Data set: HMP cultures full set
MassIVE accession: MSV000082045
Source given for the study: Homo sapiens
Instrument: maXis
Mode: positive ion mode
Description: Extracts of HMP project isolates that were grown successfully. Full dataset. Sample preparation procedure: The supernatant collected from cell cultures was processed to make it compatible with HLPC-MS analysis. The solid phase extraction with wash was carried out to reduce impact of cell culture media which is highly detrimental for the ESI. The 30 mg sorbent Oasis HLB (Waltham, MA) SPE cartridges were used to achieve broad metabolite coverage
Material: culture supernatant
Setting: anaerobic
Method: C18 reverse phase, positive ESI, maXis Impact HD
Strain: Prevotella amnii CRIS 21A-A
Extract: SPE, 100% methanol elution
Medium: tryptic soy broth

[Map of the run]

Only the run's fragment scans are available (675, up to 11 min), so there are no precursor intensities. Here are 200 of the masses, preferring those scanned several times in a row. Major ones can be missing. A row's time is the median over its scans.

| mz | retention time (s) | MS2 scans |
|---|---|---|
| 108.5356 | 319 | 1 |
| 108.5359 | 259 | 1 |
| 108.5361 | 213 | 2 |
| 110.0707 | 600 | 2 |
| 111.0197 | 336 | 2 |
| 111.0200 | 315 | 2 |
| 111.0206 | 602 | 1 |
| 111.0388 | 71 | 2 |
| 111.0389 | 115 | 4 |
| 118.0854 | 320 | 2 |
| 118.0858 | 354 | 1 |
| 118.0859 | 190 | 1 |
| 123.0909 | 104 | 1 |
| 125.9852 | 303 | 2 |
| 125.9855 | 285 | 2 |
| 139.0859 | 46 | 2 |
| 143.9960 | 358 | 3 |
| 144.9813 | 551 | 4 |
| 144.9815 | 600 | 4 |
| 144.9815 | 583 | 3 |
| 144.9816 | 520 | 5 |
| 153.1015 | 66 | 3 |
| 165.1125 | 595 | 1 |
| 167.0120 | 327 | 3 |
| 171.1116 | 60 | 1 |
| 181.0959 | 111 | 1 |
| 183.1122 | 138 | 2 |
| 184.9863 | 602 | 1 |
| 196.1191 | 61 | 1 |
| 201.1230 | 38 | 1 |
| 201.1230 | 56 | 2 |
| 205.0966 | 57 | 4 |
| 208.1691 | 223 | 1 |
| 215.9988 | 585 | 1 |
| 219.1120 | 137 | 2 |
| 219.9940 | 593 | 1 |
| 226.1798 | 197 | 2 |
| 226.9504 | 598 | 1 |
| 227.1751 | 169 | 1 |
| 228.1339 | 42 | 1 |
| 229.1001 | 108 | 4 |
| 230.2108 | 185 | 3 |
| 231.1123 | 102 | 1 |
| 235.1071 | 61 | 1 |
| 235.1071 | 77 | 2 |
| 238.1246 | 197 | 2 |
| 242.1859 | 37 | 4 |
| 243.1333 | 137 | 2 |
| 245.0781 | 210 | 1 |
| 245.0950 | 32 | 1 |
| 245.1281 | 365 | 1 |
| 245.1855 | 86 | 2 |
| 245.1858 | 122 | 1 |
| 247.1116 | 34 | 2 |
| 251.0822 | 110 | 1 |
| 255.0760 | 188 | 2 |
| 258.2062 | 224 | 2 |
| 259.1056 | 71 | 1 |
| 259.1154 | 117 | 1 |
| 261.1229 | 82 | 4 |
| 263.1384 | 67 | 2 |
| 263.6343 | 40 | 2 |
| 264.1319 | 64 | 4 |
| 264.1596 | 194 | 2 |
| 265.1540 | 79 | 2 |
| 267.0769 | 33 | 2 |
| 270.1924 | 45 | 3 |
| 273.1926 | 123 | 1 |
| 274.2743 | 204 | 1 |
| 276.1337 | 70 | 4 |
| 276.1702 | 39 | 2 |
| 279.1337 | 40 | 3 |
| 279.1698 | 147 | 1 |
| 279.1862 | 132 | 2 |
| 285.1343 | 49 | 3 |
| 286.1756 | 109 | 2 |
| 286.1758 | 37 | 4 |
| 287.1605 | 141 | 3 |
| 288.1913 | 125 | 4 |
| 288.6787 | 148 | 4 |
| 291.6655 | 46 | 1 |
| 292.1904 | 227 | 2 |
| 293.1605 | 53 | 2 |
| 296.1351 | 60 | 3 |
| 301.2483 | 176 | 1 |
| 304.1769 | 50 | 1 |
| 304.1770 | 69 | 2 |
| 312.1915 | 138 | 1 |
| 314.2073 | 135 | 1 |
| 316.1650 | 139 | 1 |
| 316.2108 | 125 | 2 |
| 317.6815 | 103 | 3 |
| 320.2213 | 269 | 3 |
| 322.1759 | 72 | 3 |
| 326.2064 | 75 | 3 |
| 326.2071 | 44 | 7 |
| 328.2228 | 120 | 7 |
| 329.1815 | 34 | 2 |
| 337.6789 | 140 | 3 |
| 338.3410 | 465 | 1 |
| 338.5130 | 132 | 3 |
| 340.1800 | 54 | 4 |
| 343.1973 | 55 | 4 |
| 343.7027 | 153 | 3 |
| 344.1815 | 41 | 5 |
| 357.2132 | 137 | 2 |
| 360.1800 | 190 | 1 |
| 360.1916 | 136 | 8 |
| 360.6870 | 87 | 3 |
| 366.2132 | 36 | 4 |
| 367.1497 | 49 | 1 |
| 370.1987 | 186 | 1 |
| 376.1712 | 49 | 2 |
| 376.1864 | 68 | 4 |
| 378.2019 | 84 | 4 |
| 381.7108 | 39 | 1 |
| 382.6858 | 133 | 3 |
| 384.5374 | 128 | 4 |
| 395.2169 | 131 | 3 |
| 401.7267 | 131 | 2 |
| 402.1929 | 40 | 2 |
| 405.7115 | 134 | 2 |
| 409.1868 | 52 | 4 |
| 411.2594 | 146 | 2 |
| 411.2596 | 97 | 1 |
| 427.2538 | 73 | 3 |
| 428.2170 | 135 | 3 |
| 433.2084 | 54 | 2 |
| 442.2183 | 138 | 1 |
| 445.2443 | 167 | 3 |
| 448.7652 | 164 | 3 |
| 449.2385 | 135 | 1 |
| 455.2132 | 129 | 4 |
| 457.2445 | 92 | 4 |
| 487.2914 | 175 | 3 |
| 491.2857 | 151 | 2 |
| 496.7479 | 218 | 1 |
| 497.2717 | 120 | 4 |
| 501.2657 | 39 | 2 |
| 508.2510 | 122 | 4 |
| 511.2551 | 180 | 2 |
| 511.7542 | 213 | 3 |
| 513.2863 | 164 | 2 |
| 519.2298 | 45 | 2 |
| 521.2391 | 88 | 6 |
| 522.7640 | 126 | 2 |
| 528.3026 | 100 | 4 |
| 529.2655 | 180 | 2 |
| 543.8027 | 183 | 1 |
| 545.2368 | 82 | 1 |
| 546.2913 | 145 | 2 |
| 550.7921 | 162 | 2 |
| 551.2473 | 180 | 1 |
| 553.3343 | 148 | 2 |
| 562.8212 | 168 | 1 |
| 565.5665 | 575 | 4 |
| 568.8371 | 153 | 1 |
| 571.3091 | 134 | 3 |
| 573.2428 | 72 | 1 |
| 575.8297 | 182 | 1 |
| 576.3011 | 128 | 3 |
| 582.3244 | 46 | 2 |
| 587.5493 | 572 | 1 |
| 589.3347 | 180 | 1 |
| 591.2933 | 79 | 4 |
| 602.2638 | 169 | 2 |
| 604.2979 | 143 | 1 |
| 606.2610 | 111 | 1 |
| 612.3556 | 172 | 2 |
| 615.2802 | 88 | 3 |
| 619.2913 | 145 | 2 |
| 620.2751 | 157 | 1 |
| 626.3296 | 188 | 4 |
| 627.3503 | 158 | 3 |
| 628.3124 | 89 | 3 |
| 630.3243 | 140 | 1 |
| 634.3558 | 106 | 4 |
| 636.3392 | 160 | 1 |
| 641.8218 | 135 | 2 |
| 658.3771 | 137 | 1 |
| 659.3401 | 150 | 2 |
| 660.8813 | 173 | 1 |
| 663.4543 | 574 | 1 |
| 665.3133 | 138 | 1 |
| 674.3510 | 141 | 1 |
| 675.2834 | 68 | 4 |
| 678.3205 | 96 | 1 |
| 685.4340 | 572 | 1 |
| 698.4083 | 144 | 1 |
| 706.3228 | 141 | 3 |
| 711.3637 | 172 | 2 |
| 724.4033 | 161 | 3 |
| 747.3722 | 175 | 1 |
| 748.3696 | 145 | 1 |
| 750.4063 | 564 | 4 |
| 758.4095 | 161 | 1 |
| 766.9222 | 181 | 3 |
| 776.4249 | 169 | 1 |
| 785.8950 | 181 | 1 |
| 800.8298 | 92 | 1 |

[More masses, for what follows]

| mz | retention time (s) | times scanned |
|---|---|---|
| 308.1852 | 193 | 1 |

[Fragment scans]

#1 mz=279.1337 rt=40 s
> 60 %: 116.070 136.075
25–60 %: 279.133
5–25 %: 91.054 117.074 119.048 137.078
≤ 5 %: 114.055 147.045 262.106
tyrosyl-proline, C14H18N2O4, [M+H]+, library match (level 2). SMILES NC(Cc1ccc(O)cc1)C(=O)N1CCCC1C(=O)O. (Organic acids and derivatives / Carboxylic acids and derivatives).
Assigned peaks:
- 91.054 = C7H7+ benzyl/tropylium
- 114.055 = C5H8NO2+ (*N1CCCC1C(=O)O)
- 116.070 = C5H10NO2+ (*N1CCCC1C(=O)O)
- 119.048 = C8H7O+
- 136.075 = C8H10NO+ tyrosine immonium
- 262.106 = C14H16NO4+ (NH3 lost)
- 279.133 = C14H19N2O4+ (precursor)

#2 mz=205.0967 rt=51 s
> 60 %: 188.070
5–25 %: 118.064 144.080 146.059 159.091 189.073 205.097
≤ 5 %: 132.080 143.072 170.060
[M+H]+, C11H12N2O2, NC(Cc1c[nH]c2ccccc12)C(=O)O, Tryptophan [level 2] The spectrum does not separate it from O=C(O)CNCc1c[nH]c2ccccc12. Class: Organoheterocyclic compounds / Indoles and derivatives.
Assigned peaks:
- 118.064 = C8H8N+ (C3H5NO2 lost)
- 132.080 = C9H10N+ (C2H3NO2 lost)
- 144.080 = C10H10N+ (CH3NO2 lost)
- 146.059 = C9H8NO+ (C2H5NO lost)
- 159.091 = C10H11N2+ (CH2O2 lost)
- 170.060 = C11H8NO+ (H2O + NH3 lost)
- 188.070 = C11H10NO2+ (NH3 lost)
- 205.097 = C11H13N2O2+ (precursor)

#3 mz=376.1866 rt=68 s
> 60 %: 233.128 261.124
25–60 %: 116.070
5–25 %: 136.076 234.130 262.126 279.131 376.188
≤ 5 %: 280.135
Likely Pro-Tyr-Pro, O=C(NC(Cc1ccc(O)cc1)C(=O)N1CCCC1C(=O)O)C1CCCN1 or a close isomer (C19H25N3O5, [M+H]+). Estimated probability 0.74.
Assigned peaks:
- 116.070 = C5H10NO2+
- 136.076 = C8H10NO+
- 233.128 = C13H17N2O2+
- 261.124 = C14H17N2O3+
- 279.131 = C14H19N2O4+ (C5H7NO lost)
- 376.188 = C19H26N3O5+ (precursor)

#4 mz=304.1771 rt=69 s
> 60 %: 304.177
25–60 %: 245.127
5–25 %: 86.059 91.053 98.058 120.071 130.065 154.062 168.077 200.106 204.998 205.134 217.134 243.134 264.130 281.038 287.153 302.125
Likely N=C(N)NCCCC1NC(=O)C(Cc2ccccc2)NC1=O or a close isomer (C15H21N5O2, [M+H]+). Estimated probability 0.71. Likely class: Carboxylic acids and derivatives. This scan alone may not settle the call.
Assigned peaks:
- 86.059 = C4H8NO+
- 91.053 = C7H7+
- 130.065 = C9H8N+
- 154.062 = C6H8N3O2+
- 168.077 = C7H10N3O2+
- 200.106 = C13H14NO+
- 205.134 = C12H17N2O+ (C3H5N3O lost)
- 217.134 = C13H17N2O+ (C2H5N3O lost)
- 243.134 = C14H17N3O+•
- 245.127 = C14H17N2O2+ (CH5N3 lost)
- 304.177 = C15H22N5O2+ (precursor)

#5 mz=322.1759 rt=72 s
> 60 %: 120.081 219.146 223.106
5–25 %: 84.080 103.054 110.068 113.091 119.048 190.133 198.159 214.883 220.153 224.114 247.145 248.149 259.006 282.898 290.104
Likely Val-Phe-Gly, CC(C)C(N)C(=O)NC(Cc1ccccc1)C(=O)NCC(=O)O or a close isomer (C16H23N3O4, [M+H]+). Estimated probability 0.76. Likely class: Polypeptides.
Assigned peaks:
- 84.080 = C5H10N+
- 103.054 = C8H7+
- 120.081 = C8H10N+
- 190.133 = C11H16N3+
- 198.159 = C10H20N3O+
- 223.106 = C11H15N2O3+ (C5H9NO lost)
- 224.114 = C11H16N2O3+•
- 247.145 = C14H19N2O2+ (C2H5NO2 lost)

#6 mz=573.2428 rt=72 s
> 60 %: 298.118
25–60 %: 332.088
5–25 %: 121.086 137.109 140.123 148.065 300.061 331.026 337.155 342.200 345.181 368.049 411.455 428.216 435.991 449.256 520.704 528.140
Tentatively Alanyl-tryptophan, CC(N)C(=O)NC(Cc1c[nH]c2ccccc12)C(=O)O or a related isomer (C14H17N3O3, [2M+Na]+). Estimated probability 0.54. Likely class: Carboxylic acids and derivatives. This ion alone may not settle the call.
Assigned peaks:
- 121.086 = C5H13O3+
- 449.256 = C26H33N4O3+

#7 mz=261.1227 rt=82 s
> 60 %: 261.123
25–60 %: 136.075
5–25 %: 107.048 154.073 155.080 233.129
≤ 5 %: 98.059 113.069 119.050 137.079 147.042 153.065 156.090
Level 3: C14H16N2O3 | [M+H]+ | cyclo(tyrosyl-prolyl) or isomer | O=C1C(Cc2ccc(O)cc2)N=C(O)C2CCCN12. Class: Organic acids and derivatives > Carboxylic acids and derivatives.
Assigned peaks:
- 98.059 = C5H8NO+
- 107.048 = C7H7O+
- 119.050 = C8H7O+
- 136.075 = C8H10NO+
- 153.065 = C7H9N2O2+
- 154.073 = C7H10N2O2+•
- 155.080 = C7H11N2O2+
- 233.129 = C13H17N2O2+ (CO lost)
- 261.123 = C14H17N2O3+ (precursor)

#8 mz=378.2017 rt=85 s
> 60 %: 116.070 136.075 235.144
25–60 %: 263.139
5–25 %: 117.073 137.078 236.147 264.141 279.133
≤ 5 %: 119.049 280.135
Likely Tyr-Val-Pro, CC(C)C(NC(=O)C(N)Cc1ccc(O)cc1)C(=O)N1CCCC1C(=O)O or a close isomer (C19H27N3O5, [M+H]+). Estimated probability 0.70. Likely class: Carboxylic acids and derivatives.
Assigned peaks:
- 116.070 = C5H10NO2+
- 136.075 = C8H10NO+
- 235.144 = C13H19N2O2+
- 263.139 = C14H19N2O3+
- 279.133 = C14H19N2O4+ (C5H9NO lost)

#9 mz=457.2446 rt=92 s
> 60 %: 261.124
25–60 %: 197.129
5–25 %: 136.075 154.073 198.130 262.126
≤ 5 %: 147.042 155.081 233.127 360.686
Tentatively Mabetailiamide, CC(C)C1NC(=O)C2CCCN2C(=O)C(Cc2ccc(O)cc2)NC(=O)C2CCCN2C1=O or a related isomer (C24H32N4O5, [M+H]+). Estimated probability 0.59. Likely class: Carboxylic acids and derivatives.
Assigned peaks:
- 136.075 = C8H10NO+
- 154.073 = C7H10N2O2+•
- 197.129 = C10H17N2O2+
- 261.124 = C14H17N2O3+

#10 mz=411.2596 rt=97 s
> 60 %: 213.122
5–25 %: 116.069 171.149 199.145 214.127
Likely CC(C)C(N)C(=O)NC(C(=O)N1CCCC1C(=O)N1CCCC1C(=O)O)C(C)C or a close isomer (C20H34N4O5, [M+H]+). Estimated probability 0.77. Likely class: Polypeptides.
Assigned peaks:
- 171.149 = C9H19N2O+
- 213.122 = C10H17N2O3+

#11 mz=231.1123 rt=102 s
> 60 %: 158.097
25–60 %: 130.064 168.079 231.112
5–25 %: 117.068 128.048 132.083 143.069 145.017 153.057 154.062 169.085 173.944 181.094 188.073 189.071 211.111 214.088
Likely Tetrahydroharman-3-carboxylic acid, CC1NC(C(=O)O)Cc2c1[nH]c1ccccc21 (C13H14N2O2, [M+H]+). Estimated probability 0.77. Likely class: Harmala alkaloids. This scan alone may not settle the call.
Assigned peaks:
- 130.064 = C9H8N+ indolylmethyl (quinolinium)
- 158.097 = C11H12N+ (C2H3NO2 lost)
- 168.079 = C12H10N+ (CH5NO2 lost)
- 231.112 = C13H15N2O2+ (precursor)
Structure candidates for C13H14N2O2 [M+H]+, most likely first:
- Tetrahydroharman-3-carboxylic acid, CC1NC(C(=O)O)Cc2c1[nH]c1ccccc21: 77%
- something else: 23%

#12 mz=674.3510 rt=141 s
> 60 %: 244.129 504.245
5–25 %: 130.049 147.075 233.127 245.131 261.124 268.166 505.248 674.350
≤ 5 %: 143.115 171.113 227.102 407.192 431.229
Tentatively CC(N)C(=O)NC(C(=O)N1CCCC1C(=O)NC(Cc1ccc(O)cc1)C(=O)N1CCCC1C(=O)NC(CCC(N)=O)C(=O)O)C(C)C or a related isomer (C32H47N7O9, [M+H]+). Estimated probability 0.51.
Assigned peaks:
- 130.049 = C5H8NO3+
- 147.075 = C5H11N2O3+
- 171.113 = C8H15N2O2+
- 227.102 = C10H15N2O4+
- 233.127 = C13H17N2O2+
- 261.124 = C14H17N2O3+
- 268.166 = C13H22N3O3+
- 674.350 = C32H48N7O9+ (precursor)

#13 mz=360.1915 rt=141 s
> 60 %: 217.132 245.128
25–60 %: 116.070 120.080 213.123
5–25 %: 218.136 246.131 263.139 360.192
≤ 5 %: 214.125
Likely Phe-Pro-Pro, NC(Cc1ccccc1)C(=O)N1CCCC1C(=O)N1CCCC1C(=O)O or a close isomer (C19H25N3O4, [M+H]+). Estimated probability 0.73. Likely class: Polypeptides.
Assigned peaks:
- 116.070 = C5H10NO2+
- 120.080 = C8H10N+
- 213.123 = C10H17N2O3+
- 217.132 = C13H17N2O+
- 245.128 = C14H17N2O2+
- 263.139 = C14H19N2O3+ (C5H7NO lost)
- 360.192 = C19H26N3O4+ (precursor)

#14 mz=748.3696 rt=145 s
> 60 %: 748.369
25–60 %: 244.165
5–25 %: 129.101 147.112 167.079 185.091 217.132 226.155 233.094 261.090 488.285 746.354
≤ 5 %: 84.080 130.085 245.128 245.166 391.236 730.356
Likely CSCCC(NC(=O)C(N)CCC(=O)O)C(=O)N1CCCC1C(=O)NC(Cc1ccccc1)C(=O)N1CCCC1C(=O)NC(CCCCN)C(=O)O or a close isomer (C35H53N7O9S, [M+H]+). Estimated probability 0.75. Likely class: Polypeptides.
Assigned peaks:
- 84.080 = C5H10N+
- 129.101 = C6H13N2O+
- 130.085 = C6H12NO2+
- 147.112 = C6H15N2O2+
- 185.091 = C8H13N2O3+
- 217.132 = C13H17N2O+
- 226.155 = C11H20N3O2+
- 244.165 = C11H22N3O3+
- 245.128 = C14H17N2O2+
- 730.356 = C35H52N7O8S+ (H2O lost)
- 748.369 = C35H54N7O9S+ (precursor)

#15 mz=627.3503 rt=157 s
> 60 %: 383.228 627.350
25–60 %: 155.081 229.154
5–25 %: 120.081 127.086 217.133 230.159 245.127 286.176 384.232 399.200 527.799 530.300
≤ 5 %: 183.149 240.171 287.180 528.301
Likely Isoleucine, L-prolyl-phenylalanyl-prolylglycyl-prolyl-, CCC(C)C(NC(=O)C1CCCN1C(=O)CNC(=O)C1CCCN1C(=O)C(Cc1ccccc1)NC(=O)C1CCCN1)C(=O)O or a close isomer (C32H46N6O7, [M+H]+). Estimated probability 0.71. Likely class: Polypeptides.
Assigned peaks:
- 120.081 = C8H10N+
- 127.086 = C6H11N2O+
- 155.081 = C7H11N2O2+
- 217.133 = C13H17N2O+
- 229.154 = C11H21N2O3+
- 245.127 = C14H17N2O2+
- 286.176 = C13H24N3O4+
- 383.228 = C18H31N4O5+
- 627.350 = C32H47N6O7+ (precursor)

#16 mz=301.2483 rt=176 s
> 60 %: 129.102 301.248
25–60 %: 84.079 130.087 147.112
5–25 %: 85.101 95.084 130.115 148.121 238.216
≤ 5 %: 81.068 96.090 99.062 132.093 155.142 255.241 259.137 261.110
[M+H]+ of C16H32N2O3; best candidate, uncertain: Lys-C10:0, CCCCCCCCCC(=O)NC(CCCCN)C(=O)O. Estimated probability 0.63. Likely class: Carboxylic acids and derivatives.
Assigned peaks:
- 85.101 = C6H13+
- 95.084 = C7H11+
- 129.102 = C6H13N2O+
- 130.087 = C6H12NO2+
- 147.112 = C6H15N2O2+
- 155.142 = C10H19O+
- 238.216 = C15H28NO+ (CH5NO2 lost)
- 255.241 = C15H31N2O+ (CH2O2 lost)
- 301.248 = C16H33N2O3+ (precursor)
Structure candidates for C16H32N2O3 [M+H]+, most likely first:
- Lys-C10:0, CCCCCCCCCC(=O)NC(CCCCN)C(=O)O: 63%
- something else: 37%

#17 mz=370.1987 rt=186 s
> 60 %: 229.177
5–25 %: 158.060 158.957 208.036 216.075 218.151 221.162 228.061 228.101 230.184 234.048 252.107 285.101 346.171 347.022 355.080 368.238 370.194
Fragments are those of a lysophosphatidylethanolamine. Mass fits LPE 10:0, C15H32NO7P, as [M+H]+.
Assigned peaks:
- 158.060 = C10H8NO+
- 228.061 = C6H15NO6P+
- 370.194 = C15H33NO7P+ (precursor)

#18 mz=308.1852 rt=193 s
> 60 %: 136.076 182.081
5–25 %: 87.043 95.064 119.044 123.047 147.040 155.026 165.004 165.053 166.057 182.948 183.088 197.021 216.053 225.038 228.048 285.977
Likely Tyr-C8:0, CCCCCCCC(=O)NC(Cc1ccc(O)cc1)C(=O)O or a close isomer (C17H25NO4, [M+H]+). Estimated probability 0.75. Likely class: Carboxylic acids and derivatives.
Assigned peaks:
- 87.043 = C4H7O2+
- 136.076 = C8H10NO+
- 165.053 = C9H9O3+
- 182.081 = C9H12NO3+
- 183.088 = C9H13NO3+•
Structure candidates for C17H25NO4 [M+H]+, most likely first:
- Tyr-C8:0, CCCCCCCC(=O)NC(Cc1ccc(O)cc1)C(=O)O: 42%
- CCC(C)CCCC(=O)NC(Cc1ccc(O)cc1)C(=O)O (in silico): 3%
- something else: 55%

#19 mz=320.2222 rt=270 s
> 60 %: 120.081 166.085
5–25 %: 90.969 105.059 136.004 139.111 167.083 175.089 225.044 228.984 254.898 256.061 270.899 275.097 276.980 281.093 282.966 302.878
Likely Phe-C10:0, CCCCCCCCCC(=O)NC(Cc1ccccc1)C(=O)O or a close isomer (C19H29NO3, [M+H]+). Estimated probability 0.75. Likely class: Carboxylic acids and derivatives.
Assigned peaks:
- 120.081 = C8H10N+
- 139.111 = C9H15O+
- 166.085 = C9H12NO2+
Structure candidates for C19H29NO3 [M+H]+, most likely first:
- Phe-C10:0, CCCCCCCCCC(=O)NC(Cc1ccccc1)C(=O)O: 43%
- something else: 57%

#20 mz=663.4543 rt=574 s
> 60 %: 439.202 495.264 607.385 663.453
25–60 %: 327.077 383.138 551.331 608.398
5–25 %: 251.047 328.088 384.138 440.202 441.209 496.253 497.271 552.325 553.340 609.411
Likely Tris(2,4-di-tert-butylphenyl)phosphate, CC(C)(C)c1ccc(OP(=O)(Oc2ccc(C(C)(C)C)cc2C(C)(C)C)Oc2ccc(C(C)(C)C)cc2C(C)(C)C)c(C(C)(C)C)c1 (C42H63O4P, [M+H]+). Estimated probability 0.78. Likely class: Organic phosphoric acids and derivatives.
Assigned peaks:
- 383.138 = C22H24O4P+
- 439.202 = C26H32O4P+
- 495.264 = C30H40O4P+
- 551.331 = C34H48O4P+
- 553.340 = C34H50O4P+
- 607.385 = C38H56O4P+ (C4H8 lost)
- 608.398 = C38H57O4P+•
Structure candidates for C42H63O4P [M+H]+, most likely first:
- Tris(2,4-di-tert-butylphenyl)phosphate, CC(C)(C)c1ccc(OP(=O)(Oc2ccc(C(C)(C)C)cc2C(C)(C)C)Oc2ccc(C(C)(C)C)cc2C(C)(C)C)c(C(C)(C)C)c1: 78%
- something else: 22%

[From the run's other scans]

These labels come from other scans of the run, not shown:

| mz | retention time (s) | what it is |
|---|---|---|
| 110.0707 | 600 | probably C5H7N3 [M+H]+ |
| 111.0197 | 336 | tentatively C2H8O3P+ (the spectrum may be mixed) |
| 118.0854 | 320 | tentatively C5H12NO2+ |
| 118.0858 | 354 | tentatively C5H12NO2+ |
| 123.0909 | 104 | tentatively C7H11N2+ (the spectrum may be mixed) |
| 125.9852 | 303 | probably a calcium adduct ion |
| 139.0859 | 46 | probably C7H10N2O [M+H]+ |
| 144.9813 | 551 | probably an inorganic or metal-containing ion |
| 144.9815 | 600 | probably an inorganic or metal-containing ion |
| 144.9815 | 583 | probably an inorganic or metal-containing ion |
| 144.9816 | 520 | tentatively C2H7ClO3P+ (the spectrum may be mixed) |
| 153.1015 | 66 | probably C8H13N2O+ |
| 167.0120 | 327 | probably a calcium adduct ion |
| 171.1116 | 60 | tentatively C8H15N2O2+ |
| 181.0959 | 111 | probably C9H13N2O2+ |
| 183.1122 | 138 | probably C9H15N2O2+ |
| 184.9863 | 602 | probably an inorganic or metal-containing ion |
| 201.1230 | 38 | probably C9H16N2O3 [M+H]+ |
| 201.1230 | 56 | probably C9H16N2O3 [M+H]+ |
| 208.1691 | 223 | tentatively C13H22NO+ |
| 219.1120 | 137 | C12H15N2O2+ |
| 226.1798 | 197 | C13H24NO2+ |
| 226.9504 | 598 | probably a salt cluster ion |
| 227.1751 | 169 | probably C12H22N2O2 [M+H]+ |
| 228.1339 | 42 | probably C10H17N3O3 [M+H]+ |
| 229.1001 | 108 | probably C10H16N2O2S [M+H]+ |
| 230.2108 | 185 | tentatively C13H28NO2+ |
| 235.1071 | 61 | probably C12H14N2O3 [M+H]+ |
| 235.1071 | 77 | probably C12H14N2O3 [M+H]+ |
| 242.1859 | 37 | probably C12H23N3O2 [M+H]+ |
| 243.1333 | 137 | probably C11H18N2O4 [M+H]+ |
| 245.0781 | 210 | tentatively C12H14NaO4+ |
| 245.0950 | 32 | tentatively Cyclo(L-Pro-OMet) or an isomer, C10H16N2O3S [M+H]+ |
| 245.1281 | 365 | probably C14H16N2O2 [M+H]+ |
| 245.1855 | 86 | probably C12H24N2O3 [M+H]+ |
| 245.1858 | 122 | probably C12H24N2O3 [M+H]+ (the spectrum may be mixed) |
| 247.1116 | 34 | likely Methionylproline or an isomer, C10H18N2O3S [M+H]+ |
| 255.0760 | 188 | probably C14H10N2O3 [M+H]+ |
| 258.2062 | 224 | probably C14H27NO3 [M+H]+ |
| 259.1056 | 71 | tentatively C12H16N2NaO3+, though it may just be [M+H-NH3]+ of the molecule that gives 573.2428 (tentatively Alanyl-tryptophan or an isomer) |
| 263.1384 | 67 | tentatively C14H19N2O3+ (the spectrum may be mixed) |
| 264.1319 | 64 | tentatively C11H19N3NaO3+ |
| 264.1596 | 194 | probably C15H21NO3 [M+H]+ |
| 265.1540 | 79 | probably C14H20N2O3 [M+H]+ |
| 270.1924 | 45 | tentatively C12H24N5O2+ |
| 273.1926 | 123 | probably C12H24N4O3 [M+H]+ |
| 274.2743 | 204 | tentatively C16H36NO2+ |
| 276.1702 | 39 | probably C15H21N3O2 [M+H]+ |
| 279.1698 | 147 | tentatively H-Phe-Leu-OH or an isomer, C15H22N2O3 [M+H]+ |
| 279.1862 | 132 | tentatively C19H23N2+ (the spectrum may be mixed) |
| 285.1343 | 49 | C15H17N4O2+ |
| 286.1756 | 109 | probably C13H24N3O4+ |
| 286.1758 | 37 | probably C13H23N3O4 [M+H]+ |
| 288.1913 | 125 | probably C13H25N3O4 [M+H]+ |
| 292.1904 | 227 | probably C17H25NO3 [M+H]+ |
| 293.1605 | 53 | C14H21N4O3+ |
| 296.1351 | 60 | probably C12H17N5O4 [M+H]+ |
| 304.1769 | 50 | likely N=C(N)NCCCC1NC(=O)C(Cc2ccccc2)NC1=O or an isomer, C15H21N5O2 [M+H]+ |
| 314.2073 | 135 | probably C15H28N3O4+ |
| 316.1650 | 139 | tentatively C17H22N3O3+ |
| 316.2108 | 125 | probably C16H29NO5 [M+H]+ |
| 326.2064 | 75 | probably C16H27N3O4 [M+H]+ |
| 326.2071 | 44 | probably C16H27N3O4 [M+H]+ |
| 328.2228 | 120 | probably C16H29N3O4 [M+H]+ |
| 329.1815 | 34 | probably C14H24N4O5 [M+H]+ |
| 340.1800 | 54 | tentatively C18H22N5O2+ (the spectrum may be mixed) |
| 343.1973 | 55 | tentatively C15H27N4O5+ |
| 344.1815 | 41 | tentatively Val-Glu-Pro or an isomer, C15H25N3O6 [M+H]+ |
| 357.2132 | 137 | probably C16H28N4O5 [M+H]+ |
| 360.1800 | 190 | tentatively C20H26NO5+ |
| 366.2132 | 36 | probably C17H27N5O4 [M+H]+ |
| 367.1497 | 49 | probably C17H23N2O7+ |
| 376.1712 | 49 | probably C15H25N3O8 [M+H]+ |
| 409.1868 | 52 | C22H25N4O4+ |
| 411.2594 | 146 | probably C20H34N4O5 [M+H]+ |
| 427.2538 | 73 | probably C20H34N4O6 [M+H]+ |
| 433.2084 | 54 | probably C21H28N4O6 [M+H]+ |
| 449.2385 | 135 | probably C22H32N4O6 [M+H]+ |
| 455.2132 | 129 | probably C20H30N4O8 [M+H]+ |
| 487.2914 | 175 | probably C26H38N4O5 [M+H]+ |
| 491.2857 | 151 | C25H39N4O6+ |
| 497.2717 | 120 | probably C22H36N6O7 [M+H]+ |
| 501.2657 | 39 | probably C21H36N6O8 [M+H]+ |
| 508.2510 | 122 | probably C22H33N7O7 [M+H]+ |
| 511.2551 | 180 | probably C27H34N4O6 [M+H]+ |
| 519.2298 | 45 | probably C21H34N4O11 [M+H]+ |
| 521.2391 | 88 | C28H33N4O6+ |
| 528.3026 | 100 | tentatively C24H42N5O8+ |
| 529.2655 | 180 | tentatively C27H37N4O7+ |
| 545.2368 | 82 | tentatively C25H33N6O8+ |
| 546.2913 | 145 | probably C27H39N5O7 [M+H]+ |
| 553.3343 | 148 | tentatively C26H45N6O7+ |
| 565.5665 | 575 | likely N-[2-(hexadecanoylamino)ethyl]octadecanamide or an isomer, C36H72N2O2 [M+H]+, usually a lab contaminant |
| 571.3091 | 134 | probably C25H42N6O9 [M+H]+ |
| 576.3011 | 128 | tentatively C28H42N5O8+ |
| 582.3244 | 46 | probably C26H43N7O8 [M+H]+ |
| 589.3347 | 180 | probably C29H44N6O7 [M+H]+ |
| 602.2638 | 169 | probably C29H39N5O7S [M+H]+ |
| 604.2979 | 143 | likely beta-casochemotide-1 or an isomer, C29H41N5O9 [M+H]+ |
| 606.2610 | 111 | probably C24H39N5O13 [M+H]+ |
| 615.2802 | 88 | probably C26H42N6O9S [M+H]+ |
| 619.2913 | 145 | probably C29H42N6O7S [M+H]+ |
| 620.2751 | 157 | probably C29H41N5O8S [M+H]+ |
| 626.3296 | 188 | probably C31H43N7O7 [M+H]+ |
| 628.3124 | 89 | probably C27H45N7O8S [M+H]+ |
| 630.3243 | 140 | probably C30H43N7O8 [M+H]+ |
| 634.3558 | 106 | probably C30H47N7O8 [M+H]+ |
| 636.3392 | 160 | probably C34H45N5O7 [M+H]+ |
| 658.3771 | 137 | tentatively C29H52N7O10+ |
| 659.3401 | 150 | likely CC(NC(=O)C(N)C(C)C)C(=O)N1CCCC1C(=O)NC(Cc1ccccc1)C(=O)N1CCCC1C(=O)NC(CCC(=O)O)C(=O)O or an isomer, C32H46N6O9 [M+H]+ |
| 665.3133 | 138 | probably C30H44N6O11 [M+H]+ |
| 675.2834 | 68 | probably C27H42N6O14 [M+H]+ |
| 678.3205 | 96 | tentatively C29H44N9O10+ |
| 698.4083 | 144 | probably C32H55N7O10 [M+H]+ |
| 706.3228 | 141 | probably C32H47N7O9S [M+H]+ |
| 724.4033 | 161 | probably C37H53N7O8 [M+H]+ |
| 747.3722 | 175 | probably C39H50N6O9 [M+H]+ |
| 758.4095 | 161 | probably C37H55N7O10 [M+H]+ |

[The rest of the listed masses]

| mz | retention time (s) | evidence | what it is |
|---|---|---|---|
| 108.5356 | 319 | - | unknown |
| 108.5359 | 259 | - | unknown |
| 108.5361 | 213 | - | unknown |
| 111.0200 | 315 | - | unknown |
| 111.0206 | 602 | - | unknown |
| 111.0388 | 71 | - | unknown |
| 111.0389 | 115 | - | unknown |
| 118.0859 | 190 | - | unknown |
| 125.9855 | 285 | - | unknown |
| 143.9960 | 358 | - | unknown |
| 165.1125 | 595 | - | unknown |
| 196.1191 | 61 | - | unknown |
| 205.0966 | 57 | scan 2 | putatively Tryptophan or an isomer, C11H12N2O2 [M+H]+ |
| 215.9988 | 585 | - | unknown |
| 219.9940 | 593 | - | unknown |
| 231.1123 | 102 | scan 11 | likely Tetrahydroharman-3-carboxylic acid, C13H14N2O2 [M+H]+ |
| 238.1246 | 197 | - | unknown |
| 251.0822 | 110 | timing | probably [M+Na]+ of the molecule that gives 229.1001 (C10H16N2O2S) |
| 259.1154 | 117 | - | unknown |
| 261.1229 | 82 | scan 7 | tentatively cyclo(tyrosyl-prolyl) or an isomer, C14H16N2O3 [M+H]+ |
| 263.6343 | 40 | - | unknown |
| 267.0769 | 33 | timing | probably [M+Na]+ of the molecule that gives 245.0950 (tentatively Cyclo(L-Pro-OMet) or an isomer) |
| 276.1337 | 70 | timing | probably [M+H]+ of the molecule that gives 573.2428 (tentatively Alanyl-tryptophan or an isomer) |
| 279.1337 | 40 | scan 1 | putatively tyrosyl-proline, C14H18N2O4 [M+H]+ |
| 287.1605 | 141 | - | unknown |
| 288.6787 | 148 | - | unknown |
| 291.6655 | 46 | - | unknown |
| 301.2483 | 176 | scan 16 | tentatively Lys-C10:0, C16H32N2O3 [M+H]+ |
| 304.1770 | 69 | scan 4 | likely N=C(N)NCCCC1NC(=O)C(Cc2ccccc2)NC1=O or an isomer, C15H21N5O2 [M+H]+ |
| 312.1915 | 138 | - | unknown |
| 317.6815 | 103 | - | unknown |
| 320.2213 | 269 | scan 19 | likely Phe-C10:0 or an isomer, C19H29NO3 [M+H]+ |
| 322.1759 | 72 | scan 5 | likely Val-Phe-Gly or an isomer, C16H23N3O4 [M+H]+ |
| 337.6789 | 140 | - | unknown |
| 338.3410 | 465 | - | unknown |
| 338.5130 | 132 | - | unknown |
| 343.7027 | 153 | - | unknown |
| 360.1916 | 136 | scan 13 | likely Phe-Pro-Pro or an isomer, C19H25N3O4 [M+H]+ |
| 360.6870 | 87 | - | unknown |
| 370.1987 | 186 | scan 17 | LPE 10:0, C15H32NO7P [M+H]+ |
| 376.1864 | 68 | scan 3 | likely Pro-Tyr-Pro or an isomer, C19H25N3O5 [M+H]+ |
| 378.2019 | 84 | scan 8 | likely Tyr-Val-Pro or an isomer, C19H27N3O5 [M+H]+ |
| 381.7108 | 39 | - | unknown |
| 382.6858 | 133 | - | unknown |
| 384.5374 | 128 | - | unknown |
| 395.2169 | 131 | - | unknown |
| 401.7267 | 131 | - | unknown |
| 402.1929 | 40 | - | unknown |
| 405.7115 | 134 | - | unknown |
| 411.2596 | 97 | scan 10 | likely CC(C)C(N)C(=O)NC(C(=O)N1CCCC1C(=O)N1CCCC1C(=O)O)C(C)C or an isomer, C20H34N4O5 [M+H]+ |
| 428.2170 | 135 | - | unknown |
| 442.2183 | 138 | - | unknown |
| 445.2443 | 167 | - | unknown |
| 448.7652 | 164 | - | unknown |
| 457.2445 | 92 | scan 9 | tentatively Mabetailiamide or an isomer, C24H32N4O5 [M+H]+ |
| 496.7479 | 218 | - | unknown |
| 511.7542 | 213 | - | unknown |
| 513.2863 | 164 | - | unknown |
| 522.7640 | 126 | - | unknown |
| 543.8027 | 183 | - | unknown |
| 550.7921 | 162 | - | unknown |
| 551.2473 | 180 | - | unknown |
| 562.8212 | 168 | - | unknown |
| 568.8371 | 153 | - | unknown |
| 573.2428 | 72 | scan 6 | tentatively Alanyl-tryptophan or an isomer, C14H17N3O3 [2M+Na]+ |
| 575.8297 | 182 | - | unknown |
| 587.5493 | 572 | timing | probably [M+Na]+ of the molecule that gives 565.5665 (likely N-[2-(hexadecanoylamino)ethyl]octadecanamide or an isomer), usually a lab contaminant |
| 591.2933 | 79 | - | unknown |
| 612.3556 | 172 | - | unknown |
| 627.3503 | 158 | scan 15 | likely Isoleucine, L-prolyl-phenylalanyl-prolylglycyl-prolyl- or an isomer, C32H46N6O7 [M+H]+ |
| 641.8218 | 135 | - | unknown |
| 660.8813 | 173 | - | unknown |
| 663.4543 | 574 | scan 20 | likely Tris(2,4-di-tert-butylphenyl)phosphate, C42H63O4P [M+H]+, usually a lab contaminant |
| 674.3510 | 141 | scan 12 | tentatively CC(N)C(=O)NC(C(=O)N1CCCC1C(=O)NC(Cc1ccc(O)cc1)C(=O)N1CCCC1C(=O)NC(CCC(N)=O)C(=O)O)C(C)C or an isomer, C32H47N7O9 [M+H]+ |
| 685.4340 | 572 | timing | probably [M+Na]+ of the molecule that gives 663.4543 (likely Tris(2,4-di-tert-butylphenyl)phosphate), usually a lab contaminant |
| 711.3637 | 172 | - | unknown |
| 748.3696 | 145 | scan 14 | likely CSCCC(NC(=O)C(N)CCC(=O)O)C(=O)N1CCCC1C(=O)NC(Cc1ccccc1)C(=O)N1CCCC1C(=O)NC(CCCCN)C(=O)O or an isomer, C35H53N7O9S [M+H]+ |
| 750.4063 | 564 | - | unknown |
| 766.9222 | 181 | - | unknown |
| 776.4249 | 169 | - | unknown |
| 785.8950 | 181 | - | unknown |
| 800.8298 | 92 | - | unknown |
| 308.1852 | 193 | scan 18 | likely Tyr-C8:0 or an isomer, C17H25NO4 [M+H]+ |

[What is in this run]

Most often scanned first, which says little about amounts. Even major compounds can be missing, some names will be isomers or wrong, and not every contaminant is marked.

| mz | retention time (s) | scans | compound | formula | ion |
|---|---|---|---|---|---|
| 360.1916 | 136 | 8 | likely Phe-Pro-Pro or an isomer | C19H25N3O4 | [M+H]+ |
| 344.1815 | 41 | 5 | tentatively Val-Glu-Pro or an isomer | C15H25N3O6 | [M+H]+ |
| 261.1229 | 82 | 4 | tentatively cyclo(tyrosyl-prolyl) or an isomer | C14H16N2O3 | [M+H]+ |
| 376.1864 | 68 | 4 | likely Pro-Tyr-Pro or an isomer | C19H25N3O5 | [M+H]+ |
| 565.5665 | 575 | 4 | likely N-[2-(hexadecanoylamino)ethyl]octadecanamide or an isomer, usually a lab contaminant | C36H72N2O2 | [M+H]+ |
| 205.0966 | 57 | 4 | putatively Tryptophan or an isomer | C11H12N2O2 | [M+H]+ |
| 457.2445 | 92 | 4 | tentatively Mabetailiamide or an isomer | C24H32N4O5 | [M+H]+ |
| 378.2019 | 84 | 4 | likely Tyr-Val-Pro or an isomer | C19H27N3O5 | [M+H]+ |
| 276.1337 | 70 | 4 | tentatively Alanyl-tryptophan or an isomer | C14H17N3O3 | probably [M+H]+ |
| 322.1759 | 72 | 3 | likely Val-Phe-Gly or an isomer | C16H23N3O4 | [M+H]+ |
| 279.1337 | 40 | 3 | putatively tyrosyl-proline | C14H18N2O4 | [M+H]+ |
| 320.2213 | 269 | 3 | likely Phe-C10:0 or an isomer | C19H29NO3 | [M+H]+ |
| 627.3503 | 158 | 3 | likely Isoleucine, L-prolyl-phenylalanyl-prolylglycyl-prolyl- or an isomer | C32H46N6O7 | [M+H]+ |
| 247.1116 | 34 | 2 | likely Methionylproline or an isomer | C10H18N2O3S | [M+H]+ |
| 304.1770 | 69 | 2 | likely N=C(N)NCCCC1NC(=O)C(Cc2ccccc2)NC1=O or an isomer | C15H21N5O2 | [M+H]+ |
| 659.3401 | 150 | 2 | likely CC(NC(=O)C(N)C(C)C)C(=O)N1CCCC1C(=O)NC(Cc1ccccc1)C(=O)N1CCCC1C(=O)NC(CCC(=O)O)C(=O)O or an isomer | C32H46N6O9 | [M+H]+ |
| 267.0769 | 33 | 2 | tentatively Cyclo(L-Pro-OMet) or an isomer | C10H16N2O3S | probably [M+Na]+ |
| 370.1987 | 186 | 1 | LPE 10:0 | C15H32NO7P | [M+H]+ |
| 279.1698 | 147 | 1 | tentatively H-Phe-Leu-OH or an isomer | C15H22N2O3 | [M+H]+ |
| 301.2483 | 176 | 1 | tentatively Lys-C10:0 | C16H32N2O3 | [M+H]+ |
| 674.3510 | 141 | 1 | tentatively CC(N)C(=O)NC(C(=O)N1CCCC1C(=O)NC(Cc1ccc(O)cc1)C(=O)N1CCCC1C(=O)NC(CCC(N)=O)C(=O)O)C(C)C or an isomer | C32H47N7O9 | [M+H]+ |
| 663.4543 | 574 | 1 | likely Tris(2,4-di-tert-butylphenyl)phosphate, usually a lab contaminant | C42H63O4P | [M+H]+ |
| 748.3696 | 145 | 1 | likely CSCCC(NC(=O)C(N)CCC(=O)O)C(=O)N1CCCC1C(=O)NC(Cc1ccccc1)C(=O)N1CCCC1C(=O)NC(CCCCN)C(=O)O or an isomer | C35H53N7O9S | [M+H]+ |
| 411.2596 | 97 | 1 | likely CC(C)C(N)C(=O)NC(C(=O)N1CCCC1C(=O)N1CCCC1C(=O)O)C(C)C or an isomer | C20H34N4O5 | [M+H]+ |
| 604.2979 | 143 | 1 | likely beta-casochemotide-1 or an isomer | C29H41N5O9 | [M+H]+ |
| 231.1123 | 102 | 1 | likely Tetrahydroharman-3-carboxylic acid | C13H14N2O2 | [M+H]+ |
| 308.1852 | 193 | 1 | likely Tyr-C8:0 or an isomer | C17H25NO4 | [M+H]+ |